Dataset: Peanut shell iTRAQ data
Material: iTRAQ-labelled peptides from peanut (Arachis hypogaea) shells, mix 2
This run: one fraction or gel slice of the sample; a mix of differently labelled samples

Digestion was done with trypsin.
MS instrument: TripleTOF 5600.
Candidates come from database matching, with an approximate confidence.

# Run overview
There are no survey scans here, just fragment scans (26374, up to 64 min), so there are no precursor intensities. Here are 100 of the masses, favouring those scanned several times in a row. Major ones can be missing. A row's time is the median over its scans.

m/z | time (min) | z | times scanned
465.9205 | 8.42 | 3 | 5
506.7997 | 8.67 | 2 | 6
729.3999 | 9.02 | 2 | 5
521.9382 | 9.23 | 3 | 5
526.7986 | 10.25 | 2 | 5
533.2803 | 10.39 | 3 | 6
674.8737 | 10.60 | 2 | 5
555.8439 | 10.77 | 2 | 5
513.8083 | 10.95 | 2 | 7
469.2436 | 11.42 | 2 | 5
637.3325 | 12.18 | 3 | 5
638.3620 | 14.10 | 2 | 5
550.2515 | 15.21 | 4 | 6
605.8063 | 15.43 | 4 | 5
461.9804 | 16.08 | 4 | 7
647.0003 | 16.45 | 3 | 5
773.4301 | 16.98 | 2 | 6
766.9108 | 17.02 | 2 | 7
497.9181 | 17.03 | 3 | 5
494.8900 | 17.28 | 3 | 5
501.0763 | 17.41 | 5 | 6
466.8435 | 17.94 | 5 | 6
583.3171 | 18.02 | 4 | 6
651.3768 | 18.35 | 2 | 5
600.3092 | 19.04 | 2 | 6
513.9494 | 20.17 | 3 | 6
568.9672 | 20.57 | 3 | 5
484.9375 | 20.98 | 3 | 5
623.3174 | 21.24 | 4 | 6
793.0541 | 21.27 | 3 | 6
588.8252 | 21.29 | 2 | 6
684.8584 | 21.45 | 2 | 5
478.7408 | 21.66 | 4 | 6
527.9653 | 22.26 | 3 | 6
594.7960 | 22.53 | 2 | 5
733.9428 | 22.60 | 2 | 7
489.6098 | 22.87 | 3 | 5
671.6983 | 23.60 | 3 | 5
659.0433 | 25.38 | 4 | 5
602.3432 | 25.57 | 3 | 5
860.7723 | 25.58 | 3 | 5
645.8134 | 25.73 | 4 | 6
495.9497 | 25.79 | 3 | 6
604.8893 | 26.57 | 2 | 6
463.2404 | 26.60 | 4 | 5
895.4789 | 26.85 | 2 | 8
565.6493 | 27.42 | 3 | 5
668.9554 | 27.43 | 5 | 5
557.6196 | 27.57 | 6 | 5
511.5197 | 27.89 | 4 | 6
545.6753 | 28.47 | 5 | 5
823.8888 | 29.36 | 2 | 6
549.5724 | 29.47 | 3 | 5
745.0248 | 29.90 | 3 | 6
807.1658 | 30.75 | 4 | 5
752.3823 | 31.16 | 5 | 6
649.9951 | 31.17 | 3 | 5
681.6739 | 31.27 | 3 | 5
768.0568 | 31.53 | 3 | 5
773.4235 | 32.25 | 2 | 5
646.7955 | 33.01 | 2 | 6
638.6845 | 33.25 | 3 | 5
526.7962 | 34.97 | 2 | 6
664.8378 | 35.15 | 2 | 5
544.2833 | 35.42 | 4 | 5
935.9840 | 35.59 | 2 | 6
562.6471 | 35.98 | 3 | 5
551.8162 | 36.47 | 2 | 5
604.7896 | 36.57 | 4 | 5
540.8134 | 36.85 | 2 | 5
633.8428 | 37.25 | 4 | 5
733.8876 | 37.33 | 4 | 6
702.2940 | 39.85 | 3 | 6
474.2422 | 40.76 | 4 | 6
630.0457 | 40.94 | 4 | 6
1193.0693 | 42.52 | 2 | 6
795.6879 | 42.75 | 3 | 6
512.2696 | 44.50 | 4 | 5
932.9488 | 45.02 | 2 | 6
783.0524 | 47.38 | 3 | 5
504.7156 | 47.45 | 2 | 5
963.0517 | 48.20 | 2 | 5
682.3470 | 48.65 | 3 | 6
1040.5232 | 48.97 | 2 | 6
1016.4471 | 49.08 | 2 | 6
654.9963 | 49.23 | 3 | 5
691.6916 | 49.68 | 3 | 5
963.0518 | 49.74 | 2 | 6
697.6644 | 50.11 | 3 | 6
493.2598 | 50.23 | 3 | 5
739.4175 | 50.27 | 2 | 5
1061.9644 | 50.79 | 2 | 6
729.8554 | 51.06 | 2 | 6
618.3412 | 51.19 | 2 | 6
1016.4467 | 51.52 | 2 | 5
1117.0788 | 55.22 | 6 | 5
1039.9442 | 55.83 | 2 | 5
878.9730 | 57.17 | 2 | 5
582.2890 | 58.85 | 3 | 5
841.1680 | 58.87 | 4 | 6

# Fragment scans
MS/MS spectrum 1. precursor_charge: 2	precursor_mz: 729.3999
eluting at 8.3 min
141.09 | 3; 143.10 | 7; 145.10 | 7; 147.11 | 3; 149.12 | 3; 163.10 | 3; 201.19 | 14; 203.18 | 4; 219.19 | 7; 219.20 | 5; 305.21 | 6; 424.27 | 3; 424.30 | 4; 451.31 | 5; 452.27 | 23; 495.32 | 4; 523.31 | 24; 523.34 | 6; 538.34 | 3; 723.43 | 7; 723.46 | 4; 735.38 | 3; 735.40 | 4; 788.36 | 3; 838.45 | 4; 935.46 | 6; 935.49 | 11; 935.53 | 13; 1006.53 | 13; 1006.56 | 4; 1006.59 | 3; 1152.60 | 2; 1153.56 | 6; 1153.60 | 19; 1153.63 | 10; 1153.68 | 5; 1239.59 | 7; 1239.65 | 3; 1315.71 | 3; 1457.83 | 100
Likeliest peptide: (+304.21)-FAPDANSK(+304.21) 99%
Fragment assignments: {"305.21": "cleaved tag", "451.31": "y1", "452.27": "b1", "495.32": "a2", "523.31": "b2", "538.34": "y2", "723.43": "y4", "735.40": "b4", "838.45": "y5", "935.53": "y6", "1006.53": "y7"}

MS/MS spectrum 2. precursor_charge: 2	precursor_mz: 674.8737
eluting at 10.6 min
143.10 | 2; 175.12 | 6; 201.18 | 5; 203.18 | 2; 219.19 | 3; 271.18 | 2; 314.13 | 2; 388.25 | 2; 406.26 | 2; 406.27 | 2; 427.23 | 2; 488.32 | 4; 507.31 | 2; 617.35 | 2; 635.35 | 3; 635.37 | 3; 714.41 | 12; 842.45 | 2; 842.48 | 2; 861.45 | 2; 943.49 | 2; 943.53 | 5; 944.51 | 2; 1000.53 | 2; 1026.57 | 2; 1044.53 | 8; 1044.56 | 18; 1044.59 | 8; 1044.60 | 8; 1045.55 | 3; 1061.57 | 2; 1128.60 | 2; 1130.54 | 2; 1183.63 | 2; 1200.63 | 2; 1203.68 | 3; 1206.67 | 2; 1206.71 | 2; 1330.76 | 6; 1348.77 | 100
Likeliest peptide: (+304.21)-TTQPESIIR 99%
Fragment assignments: {"175.12": "y1", "271.18": "y2-NH3", "314.13": "internal-PES", "406.26": "b1", "488.32": "y4", "507.31": "b2", "617.35": "y5", "635.37": "b3", "714.41": "y6", "842.48": "y7", "861.45": "b5", "943.53": "y8", "1044.56": "b7-NH3", "1061.57": "b7", "1348.77": "precursor"}

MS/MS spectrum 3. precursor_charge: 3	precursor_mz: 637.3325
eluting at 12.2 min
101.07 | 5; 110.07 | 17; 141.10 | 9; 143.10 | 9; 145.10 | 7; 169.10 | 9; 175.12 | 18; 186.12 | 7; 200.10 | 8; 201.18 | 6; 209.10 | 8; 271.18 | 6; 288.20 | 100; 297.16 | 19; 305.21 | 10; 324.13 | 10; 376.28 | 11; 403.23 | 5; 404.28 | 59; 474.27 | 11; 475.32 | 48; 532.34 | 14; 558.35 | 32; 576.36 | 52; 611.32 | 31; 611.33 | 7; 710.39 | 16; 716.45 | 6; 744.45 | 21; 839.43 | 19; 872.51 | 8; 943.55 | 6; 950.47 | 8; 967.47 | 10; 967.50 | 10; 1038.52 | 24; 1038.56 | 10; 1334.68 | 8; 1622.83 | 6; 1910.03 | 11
Likeliest peptide: (+304.21)-VATPAQAQEVHADLR 99%
Fragment assignments: {"101.07": "imm. Q", "110.07": "imm. H", "141.10": "internal-PA-CO", "169.10": "internal-PA", "175.12": "y1", "200.10": "internal-AQ", "209.10": "internal-HA", "271.18": "y2-NH3", "288.20": "y2", "297.16": "y5-H2O²⁺", "305.21": "cleaved tag", "324.13": "internal-HAD", "376.28": "a1", "403.23": "y3", "404.28": "b1", "474.27": "y4", "475.32": "b2", "558.35": "b3-H2O", "576.36": "b3", "611.33": "y5", "710.39": "y6", "744.45": "b5", "839.43": "y7", "872.51": "b6", "943.55": "b7", "950.47": "y8-NH3", "967.50": "y8", "1038.52": "y9", "1334.68": "y12", "1622.83": "b13", "1910.03": "precursor"}

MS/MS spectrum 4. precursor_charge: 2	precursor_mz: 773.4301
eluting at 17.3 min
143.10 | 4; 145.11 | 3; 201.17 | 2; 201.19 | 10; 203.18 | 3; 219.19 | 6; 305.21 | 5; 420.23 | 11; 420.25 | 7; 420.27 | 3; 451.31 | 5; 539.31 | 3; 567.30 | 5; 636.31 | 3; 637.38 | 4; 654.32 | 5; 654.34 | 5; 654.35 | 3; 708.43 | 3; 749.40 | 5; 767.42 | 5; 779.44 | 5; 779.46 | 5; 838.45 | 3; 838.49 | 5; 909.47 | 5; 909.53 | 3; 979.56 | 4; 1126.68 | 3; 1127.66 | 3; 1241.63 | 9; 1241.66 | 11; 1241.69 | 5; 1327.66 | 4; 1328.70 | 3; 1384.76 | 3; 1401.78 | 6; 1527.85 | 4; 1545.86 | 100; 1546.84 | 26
Likeliest peptide: (+304.21)-DFSIAAGEK(+304.21) 99%
Fragment assignments: {"305.21": "cleaved tag", "420.25": "b1", "451.31": "y1", "539.31": "a2", "567.30": "b2", "637.38": "y3", "654.34": "b3", "708.43": "y4", "767.42": "b4", "779.46": "y5", "838.45": "b5", "979.56": "y7", "1545.86": "precursor"}

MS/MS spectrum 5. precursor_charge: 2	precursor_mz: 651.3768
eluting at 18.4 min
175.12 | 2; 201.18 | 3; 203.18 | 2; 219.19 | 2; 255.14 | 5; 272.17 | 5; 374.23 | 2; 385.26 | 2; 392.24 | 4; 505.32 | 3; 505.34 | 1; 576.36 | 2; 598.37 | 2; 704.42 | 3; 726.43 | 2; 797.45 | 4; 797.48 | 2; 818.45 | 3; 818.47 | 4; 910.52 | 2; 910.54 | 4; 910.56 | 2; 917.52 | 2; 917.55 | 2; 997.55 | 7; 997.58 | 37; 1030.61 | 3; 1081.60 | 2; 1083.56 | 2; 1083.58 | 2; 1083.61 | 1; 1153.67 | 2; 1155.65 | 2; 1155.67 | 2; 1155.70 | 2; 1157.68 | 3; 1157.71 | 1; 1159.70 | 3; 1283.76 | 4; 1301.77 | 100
Likeliest peptide: (+304.21)-SLAQNVLPR 99%
Fragment assignments: {"175.12": "y1", "255.14": "y2-NH3", "272.17": "y2", "385.26": "y3", "392.24": "b1", "505.32": "b2", "576.36": "b3", "598.37": "y5", "704.42": "b4", "726.43": "y6", "797.45": "y7", "818.47": "b5", "910.54": "y8", "917.55": "b6", "1030.61": "b7", "1301.77": "precursor"}

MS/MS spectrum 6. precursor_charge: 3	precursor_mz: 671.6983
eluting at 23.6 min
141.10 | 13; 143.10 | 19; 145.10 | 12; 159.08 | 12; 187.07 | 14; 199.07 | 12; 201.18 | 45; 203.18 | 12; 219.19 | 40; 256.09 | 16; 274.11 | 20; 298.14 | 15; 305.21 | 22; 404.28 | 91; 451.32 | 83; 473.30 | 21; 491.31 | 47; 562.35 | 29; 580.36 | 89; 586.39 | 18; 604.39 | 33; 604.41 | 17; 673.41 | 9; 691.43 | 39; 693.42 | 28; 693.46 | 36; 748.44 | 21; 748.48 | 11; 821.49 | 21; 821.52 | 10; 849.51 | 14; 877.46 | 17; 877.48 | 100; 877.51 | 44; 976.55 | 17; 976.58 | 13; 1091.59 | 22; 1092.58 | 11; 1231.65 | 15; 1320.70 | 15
Likeliest peptide: (+304.21)-VSLSGEVDTGAIEK(+304.21) 99%
Fragment assignments: {"159.08": "internal-TG", "305.21": "cleaved tag", "404.28": "b1", "451.32": "y1", "473.30": "b2-H2O", "491.31": "b2", "562.35": "y2-H2O", "580.36": "y2", "586.39": "b3-H2O", "604.39": "b3", "673.41": "b4-H2O", "691.43": "b4", "748.44": "b5", "821.49": "y5", "877.48": "b6", "976.55": "b7", "1091.59": "b8", "1231.65": "b10-H2O", "1320.70": "b11"}

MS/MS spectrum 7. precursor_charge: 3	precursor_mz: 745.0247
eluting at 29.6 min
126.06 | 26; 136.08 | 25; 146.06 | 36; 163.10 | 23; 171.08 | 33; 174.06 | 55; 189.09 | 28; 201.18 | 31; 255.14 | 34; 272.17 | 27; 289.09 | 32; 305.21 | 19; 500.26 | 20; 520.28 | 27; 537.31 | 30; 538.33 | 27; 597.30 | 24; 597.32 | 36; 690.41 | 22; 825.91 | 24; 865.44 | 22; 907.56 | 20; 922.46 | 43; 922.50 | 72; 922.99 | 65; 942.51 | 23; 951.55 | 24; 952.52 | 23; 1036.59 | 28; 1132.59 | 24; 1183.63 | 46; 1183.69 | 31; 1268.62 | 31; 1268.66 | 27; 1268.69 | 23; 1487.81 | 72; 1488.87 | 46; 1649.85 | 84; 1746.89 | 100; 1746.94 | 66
Likeliest peptide: (+42.01)-MDTPPPQRPQTPFTPPMPR 99%
Fragment assignments: {"146.06": "a1", "174.06": "b1", "255.14": "y2-NH3", "272.17": "y2", "289.09": "b2", "500.26": "y4", "597.32": "y5", "865.44": "y15-NH3²⁺", "922.50": "y16²⁺", "1268.66": "y11", "1649.85": "y14", "1746.89": "y15"}

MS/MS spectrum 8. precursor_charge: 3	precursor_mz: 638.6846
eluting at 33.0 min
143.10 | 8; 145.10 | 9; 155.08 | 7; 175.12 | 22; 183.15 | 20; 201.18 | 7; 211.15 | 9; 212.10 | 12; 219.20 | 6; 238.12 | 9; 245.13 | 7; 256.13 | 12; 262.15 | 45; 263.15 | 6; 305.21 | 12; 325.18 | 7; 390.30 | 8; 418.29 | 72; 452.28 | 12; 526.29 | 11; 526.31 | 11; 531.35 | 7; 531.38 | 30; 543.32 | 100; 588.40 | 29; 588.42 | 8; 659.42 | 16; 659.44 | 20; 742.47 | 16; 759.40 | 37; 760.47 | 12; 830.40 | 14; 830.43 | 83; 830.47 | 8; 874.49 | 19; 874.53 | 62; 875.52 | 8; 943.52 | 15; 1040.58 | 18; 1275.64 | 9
Likeliest peptide: (+304.21)-LIGATNPLASEPGTIR 99%
Fragment assignments: {"155.08": "internal-PG", "175.12": "y1", "183.15": "internal-PL-CO", "211.15": "internal-PL", "212.10": "internal-NP", "238.12": "internal-PGT-H2O", "256.13": "internal-PGT", "305.21": "cleaved tag", "325.18": "internal-NPL", "390.30": "a1", "418.29": "b1", "526.29": "y5-NH3", "531.38": "b2", "543.32": "y5", "588.40": "b3", "659.44": "b4", "742.47": "b5-H2O", "759.40": "y7", "760.47": "b5", "830.43": "y8", "874.53": "b6", "943.52": "y9", "1040.58": "y10"}

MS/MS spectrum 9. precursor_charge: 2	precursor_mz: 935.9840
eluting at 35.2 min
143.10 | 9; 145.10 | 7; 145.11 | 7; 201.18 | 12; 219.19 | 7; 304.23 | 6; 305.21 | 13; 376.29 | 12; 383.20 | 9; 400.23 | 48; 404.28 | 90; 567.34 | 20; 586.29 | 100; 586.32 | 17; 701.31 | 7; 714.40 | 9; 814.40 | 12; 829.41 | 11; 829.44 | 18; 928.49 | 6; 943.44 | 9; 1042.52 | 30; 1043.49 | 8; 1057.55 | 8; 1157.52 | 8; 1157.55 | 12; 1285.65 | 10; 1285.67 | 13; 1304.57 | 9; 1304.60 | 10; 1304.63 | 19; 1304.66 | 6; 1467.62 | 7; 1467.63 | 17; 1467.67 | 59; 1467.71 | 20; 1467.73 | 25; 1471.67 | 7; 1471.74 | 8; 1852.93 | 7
Likeliest peptide: (+304.21)-VYFDVEIDGEPAGR 99%
Fragment assignments: {"376.29": "a1", "383.20": "y4-NH3", "400.23": "y4", "404.28": "b1", "567.34": "b2", "586.29": "y6", "701.31": "y7", "714.40": "b3", "814.40": "y8", "829.44": "b4", "928.49": "b5", "943.44": "y9", "1042.52": "y10", "1057.55": "b6", "1157.55": "y11", "1285.67": "b8", "1304.60": "y12", "1467.67": "y13", "1471.74": "b10"}

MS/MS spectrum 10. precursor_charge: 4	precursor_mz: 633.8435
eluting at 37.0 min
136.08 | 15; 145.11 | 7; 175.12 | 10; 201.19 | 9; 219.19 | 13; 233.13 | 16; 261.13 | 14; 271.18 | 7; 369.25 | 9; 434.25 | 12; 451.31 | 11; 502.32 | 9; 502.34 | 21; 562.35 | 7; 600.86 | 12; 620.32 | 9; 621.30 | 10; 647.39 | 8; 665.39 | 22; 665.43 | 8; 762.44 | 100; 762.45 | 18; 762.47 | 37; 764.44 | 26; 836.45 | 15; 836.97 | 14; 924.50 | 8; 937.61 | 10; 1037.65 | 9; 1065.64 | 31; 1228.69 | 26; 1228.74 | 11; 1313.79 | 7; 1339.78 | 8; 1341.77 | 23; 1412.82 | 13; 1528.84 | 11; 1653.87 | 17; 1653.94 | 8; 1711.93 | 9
Likeliest peptide: (+304.21)-K(+304.21)AEQYLADSGVPYTIIR 99%
Fragment assignments: {"136.08": "imm. Y", "175.12": "y1", "369.25": "b1²⁺", "502.34": "y4", "647.39": "y5-H2O", "665.39": "y5", "762.45": "y6", "764.44": "b8²⁺", "836.45": "b10²⁺", "937.61": "b3", "1037.65": "a4", "1065.64": "b4", "1228.74": "b5", "1313.79": "a6", "1341.77": "b6", "1412.82": "b7", "1653.94": "b10-H2O"}

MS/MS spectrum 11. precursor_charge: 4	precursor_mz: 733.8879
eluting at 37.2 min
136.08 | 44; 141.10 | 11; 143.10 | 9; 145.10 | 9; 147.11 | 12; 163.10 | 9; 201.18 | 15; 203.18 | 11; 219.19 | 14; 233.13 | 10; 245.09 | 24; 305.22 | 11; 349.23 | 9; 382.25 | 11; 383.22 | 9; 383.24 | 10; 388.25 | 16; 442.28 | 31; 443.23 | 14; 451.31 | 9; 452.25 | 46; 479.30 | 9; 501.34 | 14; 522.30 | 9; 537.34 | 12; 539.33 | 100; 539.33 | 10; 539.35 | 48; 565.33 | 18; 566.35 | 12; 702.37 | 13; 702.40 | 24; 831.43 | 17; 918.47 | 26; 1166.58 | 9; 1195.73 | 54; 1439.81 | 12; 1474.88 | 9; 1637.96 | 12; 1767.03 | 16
Likeliest peptide: (+304.21)-M(+15.99)IPTK(+304.21)PM(+15.99)VVETFSEYPPLGR 99%
Fragment assignments: {"136.08": "imm. Y", "245.09": "internal-PM(+15.99)", "442.28": "y4", "443.23": "internal-PM(+15.99)VV", "452.25": "b1", "501.34": "b2-CH4SO", "522.30": "y5-NH3", "537.34": "a2", "539.33": "y5", "565.33": "b2", "702.40": "y6", "831.43": "y7", "918.47": "y8", "1166.58": "y10", "1195.73": "b5", "1439.81": "b7", "1474.88": "b8-CH4SO", "1637.96": "b9", "1767.03": "b10"}

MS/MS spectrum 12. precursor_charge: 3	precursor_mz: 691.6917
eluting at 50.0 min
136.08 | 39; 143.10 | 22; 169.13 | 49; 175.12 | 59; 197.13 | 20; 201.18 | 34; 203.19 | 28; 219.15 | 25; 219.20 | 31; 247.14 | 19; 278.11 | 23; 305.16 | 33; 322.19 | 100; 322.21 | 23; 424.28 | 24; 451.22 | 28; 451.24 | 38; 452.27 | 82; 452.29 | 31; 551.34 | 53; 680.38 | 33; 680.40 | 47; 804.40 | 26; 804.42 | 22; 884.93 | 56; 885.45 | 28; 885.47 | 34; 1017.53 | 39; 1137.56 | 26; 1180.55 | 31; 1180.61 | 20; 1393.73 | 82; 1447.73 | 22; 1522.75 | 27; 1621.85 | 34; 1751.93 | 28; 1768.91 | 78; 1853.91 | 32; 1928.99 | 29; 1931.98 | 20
Likeliest peptide: (+304.21)-FVEPVYNVVRDEFR 90%
Fragment assignments: {"136.08": "imm. Y", "169.13": "internal-PV-CO", "175.12": "y1", "197.13": "internal-PV", "278.11": "internal-YN", "305.16": "y2-NH3", "322.19": "y2", "424.28": "a1", "451.24": "y3", "452.27": "b1", "551.34": "b2", "680.40": "b3", "804.40": "y6-NH3", "1017.53": "y8-NH3", "1180.55": "y9-NH3", "1393.73": "y11", "1522.75": "y12", "1621.85": "y13", "1751.93": "b12"}

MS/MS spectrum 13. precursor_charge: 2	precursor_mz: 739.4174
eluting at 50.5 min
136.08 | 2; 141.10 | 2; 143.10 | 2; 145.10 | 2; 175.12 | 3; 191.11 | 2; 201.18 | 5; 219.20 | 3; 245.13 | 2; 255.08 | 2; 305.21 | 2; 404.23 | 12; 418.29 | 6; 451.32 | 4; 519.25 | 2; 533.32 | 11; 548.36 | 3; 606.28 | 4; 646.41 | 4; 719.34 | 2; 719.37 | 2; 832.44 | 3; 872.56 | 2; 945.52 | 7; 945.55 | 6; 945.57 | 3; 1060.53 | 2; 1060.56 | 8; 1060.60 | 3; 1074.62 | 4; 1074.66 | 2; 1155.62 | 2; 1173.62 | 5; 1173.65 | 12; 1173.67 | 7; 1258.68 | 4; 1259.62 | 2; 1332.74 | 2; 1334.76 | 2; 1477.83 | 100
Likeliest peptide: (+304.21)-LDLLLSDAASR 99%
Fragment assignments: {"175.12": "y1", "245.13": "y2-NH3", "404.23": "y4", "418.29": "b1", "519.25": "y5", "533.32": "b2", "606.28": "y6", "646.41": "b3", "719.37": "y7", "945.55": "y9", "1060.56": "y10", "1074.62": "b7"}

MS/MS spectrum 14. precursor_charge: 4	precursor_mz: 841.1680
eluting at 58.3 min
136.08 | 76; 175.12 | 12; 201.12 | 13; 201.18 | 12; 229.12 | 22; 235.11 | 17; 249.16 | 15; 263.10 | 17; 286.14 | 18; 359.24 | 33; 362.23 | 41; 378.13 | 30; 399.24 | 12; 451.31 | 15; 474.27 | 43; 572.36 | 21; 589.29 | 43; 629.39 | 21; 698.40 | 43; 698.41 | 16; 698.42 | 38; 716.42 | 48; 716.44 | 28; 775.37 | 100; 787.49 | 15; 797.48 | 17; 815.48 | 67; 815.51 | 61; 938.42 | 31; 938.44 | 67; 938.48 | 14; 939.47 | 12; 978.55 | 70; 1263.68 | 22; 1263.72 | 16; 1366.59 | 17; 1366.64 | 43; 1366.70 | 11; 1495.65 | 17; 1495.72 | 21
Likeliest peptide: (+304.21)-GPLGSVYLDGIDFDIEGGSNLYWDDLAR 99%
Fragment assignments: {"136.08": "imm. Y", "175.12": "y1", "229.12": "y4-NH3²⁺", "263.10": "internal-DF", "286.14": "internal-LDG", "359.24": "y3", "362.23": "b1", "474.27": "y4", "572.36": "b3", "589.29": "y5", "629.39": "b4", "698.41": "b5-H2O", "716.42": "b5", "775.37": "y6", "797.48": "b6-H2O", "815.51": "b6", "938.44": "y7", "978.55": "b7", "1263.68": "b10", "1366.64": "y12", "1495.65": "y13"}

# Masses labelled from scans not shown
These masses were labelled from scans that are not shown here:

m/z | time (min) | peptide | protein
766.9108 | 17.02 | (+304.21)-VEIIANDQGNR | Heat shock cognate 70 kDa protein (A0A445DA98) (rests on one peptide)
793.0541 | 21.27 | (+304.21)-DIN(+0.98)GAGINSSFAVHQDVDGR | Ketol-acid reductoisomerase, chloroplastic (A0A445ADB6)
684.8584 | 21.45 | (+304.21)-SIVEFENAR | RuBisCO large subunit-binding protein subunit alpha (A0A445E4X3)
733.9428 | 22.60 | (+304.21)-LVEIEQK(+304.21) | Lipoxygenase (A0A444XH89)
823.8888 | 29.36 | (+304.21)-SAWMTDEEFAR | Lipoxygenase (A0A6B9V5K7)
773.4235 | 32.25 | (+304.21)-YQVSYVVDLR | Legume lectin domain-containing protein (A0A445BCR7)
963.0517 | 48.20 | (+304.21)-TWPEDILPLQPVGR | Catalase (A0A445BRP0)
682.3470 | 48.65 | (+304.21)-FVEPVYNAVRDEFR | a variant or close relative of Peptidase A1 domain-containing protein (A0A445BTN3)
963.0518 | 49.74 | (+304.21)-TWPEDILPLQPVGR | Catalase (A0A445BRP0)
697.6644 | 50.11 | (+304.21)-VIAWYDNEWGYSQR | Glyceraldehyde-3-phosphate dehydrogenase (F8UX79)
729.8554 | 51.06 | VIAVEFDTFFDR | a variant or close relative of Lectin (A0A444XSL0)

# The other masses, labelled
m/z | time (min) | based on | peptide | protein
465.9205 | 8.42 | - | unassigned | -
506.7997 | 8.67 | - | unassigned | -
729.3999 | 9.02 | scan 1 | (+304.21)-FAPDANSK(+304.21) | Phosphoglycerate kinase (A0A445CEI5)
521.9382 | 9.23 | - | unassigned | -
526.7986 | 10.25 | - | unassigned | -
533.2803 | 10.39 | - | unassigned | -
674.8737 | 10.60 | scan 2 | (+304.21)-TTQPESIIR | Uncharacterized protein (A0A444YI88)
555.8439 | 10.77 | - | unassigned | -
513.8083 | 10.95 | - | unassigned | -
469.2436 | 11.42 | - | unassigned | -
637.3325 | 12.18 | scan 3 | (+304.21)-VATPAQAQEVHADLR | Triosephosphate isomerase (A0A444Y8D3)
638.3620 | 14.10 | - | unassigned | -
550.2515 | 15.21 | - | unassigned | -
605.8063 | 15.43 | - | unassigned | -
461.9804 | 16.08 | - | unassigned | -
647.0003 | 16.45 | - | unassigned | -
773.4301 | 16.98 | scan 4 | (+304.21)-DFSIAAGEK(+304.21) | a variant or close relative of Plastocyanin (A0A445BRM4)
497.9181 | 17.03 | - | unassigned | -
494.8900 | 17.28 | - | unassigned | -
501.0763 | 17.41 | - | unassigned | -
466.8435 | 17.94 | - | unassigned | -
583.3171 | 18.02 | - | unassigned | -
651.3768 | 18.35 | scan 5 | (+304.21)-SLAQNVLPR | Lipoxygenase (A0A6B9V5K7)
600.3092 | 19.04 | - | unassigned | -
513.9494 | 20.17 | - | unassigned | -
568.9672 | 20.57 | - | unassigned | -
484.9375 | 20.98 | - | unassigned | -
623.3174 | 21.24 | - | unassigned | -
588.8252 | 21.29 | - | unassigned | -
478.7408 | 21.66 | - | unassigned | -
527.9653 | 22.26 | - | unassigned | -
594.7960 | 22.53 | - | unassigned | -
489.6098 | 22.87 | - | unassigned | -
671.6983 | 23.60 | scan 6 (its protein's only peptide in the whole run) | (+304.21)-VSLSGEVDTGAIEK(+304.21) | Mitochondrial outer membrane protein porin (A0A445DP69) (rests on one peptide)
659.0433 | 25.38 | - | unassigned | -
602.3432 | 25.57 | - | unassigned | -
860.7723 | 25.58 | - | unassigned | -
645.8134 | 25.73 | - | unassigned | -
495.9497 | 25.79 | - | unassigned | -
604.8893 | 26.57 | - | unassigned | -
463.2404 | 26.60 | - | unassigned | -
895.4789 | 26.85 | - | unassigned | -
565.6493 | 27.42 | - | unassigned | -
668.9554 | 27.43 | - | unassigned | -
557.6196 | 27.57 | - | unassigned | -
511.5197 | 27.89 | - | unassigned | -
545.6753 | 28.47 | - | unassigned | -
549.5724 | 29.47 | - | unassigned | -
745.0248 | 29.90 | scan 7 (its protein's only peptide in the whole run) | (+42.01)-MDTPPPQRPQTPFTPPMPR | Band 7 domain-containing protein (A0A444ZUB0) (rests on one peptide)
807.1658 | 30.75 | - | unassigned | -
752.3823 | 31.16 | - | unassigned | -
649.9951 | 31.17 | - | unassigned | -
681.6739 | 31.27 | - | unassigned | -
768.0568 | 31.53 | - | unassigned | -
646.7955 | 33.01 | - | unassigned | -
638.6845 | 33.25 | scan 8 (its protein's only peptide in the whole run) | (+304.21)-LIGATNPLASEPGTIR | Nucleoside diphosphate kinase (Q45W80) (rests on one peptide)
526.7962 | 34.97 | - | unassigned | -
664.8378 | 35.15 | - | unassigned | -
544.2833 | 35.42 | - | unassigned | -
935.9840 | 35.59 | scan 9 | (+304.21)-VYFDVEIDGEPAGR | Peptidyl-prolyl cis-trans isomerase (A0A445EW07)
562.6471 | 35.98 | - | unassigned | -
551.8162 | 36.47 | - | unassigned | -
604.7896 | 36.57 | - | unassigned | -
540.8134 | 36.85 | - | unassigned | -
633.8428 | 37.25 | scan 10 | (+304.21)-K(+304.21)AEQYLADSGVPYTIIR | NAD(P)-binding domain-containing protein (A0A445AJ72)
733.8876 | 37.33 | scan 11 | (+304.21)-M(+15.99)IPTK(+304.21)PM(+15.99)VVETFSEYPPLGR | Elongation factor 1-alpha (A0A445BD10)
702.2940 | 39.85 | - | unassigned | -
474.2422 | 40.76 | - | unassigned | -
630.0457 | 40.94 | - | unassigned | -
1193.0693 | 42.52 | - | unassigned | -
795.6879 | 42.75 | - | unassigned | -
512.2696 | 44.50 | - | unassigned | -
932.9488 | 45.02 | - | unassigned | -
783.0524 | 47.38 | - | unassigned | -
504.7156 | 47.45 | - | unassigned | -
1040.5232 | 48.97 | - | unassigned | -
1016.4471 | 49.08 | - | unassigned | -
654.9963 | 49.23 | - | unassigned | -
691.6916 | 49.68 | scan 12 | (+304.21)-FVEPVYNVVRDEFR | Peptidase A1 domain-containing protein (A0A445BTN3)
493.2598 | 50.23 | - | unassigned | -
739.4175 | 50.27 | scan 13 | (+304.21)-LDLLLSDAASR | PURA
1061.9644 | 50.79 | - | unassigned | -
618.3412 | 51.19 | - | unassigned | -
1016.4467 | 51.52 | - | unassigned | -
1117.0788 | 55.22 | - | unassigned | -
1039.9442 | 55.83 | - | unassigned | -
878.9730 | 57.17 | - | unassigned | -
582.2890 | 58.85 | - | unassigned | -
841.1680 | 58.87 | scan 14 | (+304.21)-GPLGSVYLDGIDFDIEGGSNLYWDDLAR | Acidic endochitinase (A0A6B9VCC1)

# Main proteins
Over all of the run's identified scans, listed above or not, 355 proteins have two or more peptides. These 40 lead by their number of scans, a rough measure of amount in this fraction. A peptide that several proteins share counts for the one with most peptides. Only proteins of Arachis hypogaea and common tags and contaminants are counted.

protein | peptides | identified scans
Alpha-methyl-mannoside-specific lectin (Q70DJ5) | 9 | 65
Lipoxygenase (DS421_19g647410, A0A6B9V5K7) | 16 | 60
Lectin (Ahy_B09g098987, A0A444XSL0) | 9 | 54
Catalase (Ahy_A08g037744, A0A445BRP0) | 10 | 49
Aconitate hydratase (Ahy_A03g015651, A0A445E1C3) | 11 | 31
Lipoxygenase (Ahy_B09g095845, A0A444XH89) | 12 | 28
Peptidyl-prolyl cis-trans isomerase (CYC, G9HPX8) | 2 | 28
Glyceraldehyde-3-phosphate dehydrogenase (Ahy_B08g088981, A0A444XWG6) | 7 | 26
5-methyltetrahydropteroyltriglutamate--homocysteine S-methyltransferase (Ahy_B06g084100, A0A444YR86) | 10 | 22
Heat shock cognate 70 kDa protein (Ahy_B06g081994, A0A444YMG7) | 11 | 21
Fructose-bisphosphate aldolase (Ahy_A07g032979, T2B9M0) | 7 | 21
Uncharacterized protein (Ahy_A07g037359, A0A445CIH8) | 5 | 21
Ribulose bisphosphate carboxylase large chain (rbcL, A0A191UJ50) | 7 | 20
Tubulin beta chain (Ahy_B06g079820, A0A444YG88) | 6 | 19
Superoxide dismutase [Cu-Zn] (Ahy_B06g081134, Q1HDS7) | 2 | 18
Elongation factor 1-alpha (Ahy_A09g041498, A0A445BD10) | 7 | 17
Bet v I/Major latex protein domain-containing protein (Ahy_B04g070188, A0A444ZFF7) | 7 | 17
Legume lectin domain-containing protein (Ahy_A09g041438, A0A445BCR7) | 6 | 17
2,3-bisphosphoglycerate-independent phosphoglycerate mutase (Ahy_A04g018609, A0A445DE35) | 5 | 17
ATP synthase subunit alpha (atp1, A0A8F2YUP9) | 5 | 17
Phosphoglycerate kinase (Ahy_B08g090732, A0A444Y0J8) | 5 | 17
malate dehydrogenase (Ahy_B09g097821, A0A444XPX7) | 5 | 17
ATP synthase subunit beta (Ahy_B09g099922, A0A444XW75) | 7 | 16
Malic enzyme (Ahy_A05g023259, A0A445D2W2) | 5 | 16
Cupin type-1 domain-containing protein (Ahy_A03g010686, A0A445DN63) | 6 | 15
Peptidyl-prolyl cis-trans isomerase (Ahy_A01g004413, A0A445EW07) | 2 | 15
UTP--glucose-1-phosphate uridylyltransferase (Ahy_A03g011249, A0A445DQ58) | 6 | 14
Protein disulfide-isomerase (Ahy_A07g033739, A0A445C9Y8) | 5 | 14
phosphopyruvate hydratase (Ahy_A06g027922, A0A445CQ67) | 5 | 14
NADH dehydrogenase [ubiquinone] iron-sulfur protein 1, mitochondrial (Ahy_A03g011295, A0A445DQB8) | 6 | 13
Histidine kinase/HSP90-like ATPase domain-containing protein (Ahy_A07g031110, A0A445C2X2) | 6 | 13
Phosphoglycerate kinase (Ahy_A07g035836, A0A445CEI5) | 4 | 13
RuBisCO large subunit-binding protein subunit beta (Ahy_A07g036958, A0A445CHG7) | 7 | 12
Glyceraldehyde-3-phosphate dehydrogenase (Ahy_B08g090770, A0A444Y0K0) | 5 | 12
Triosephosphate isomerase (Ahy_B08g094191, A0A444Y8D3) | 5 | 12
Heat shock 70 kDa protein, mitochondrial (Ahy_A10g050887, A0A445BAR6) | 4 | 12
Adenylosuccinate synthetase, chloroplastic (PURA, A0A444ZJY2) | 3 | 12
Glyceraldehyde-3-phosphate dehydrogenase (Ahy_A07g034900, A0A445CD15) | 3 | 12
Calreticulin (Ahy_A09g044816, A0A445BKU9) | 7 | 11
Phospho-2-dehydro-3-deoxyheptonate aldolase (Ahy_A10g050833, A0A445BAL3) | 6 | 11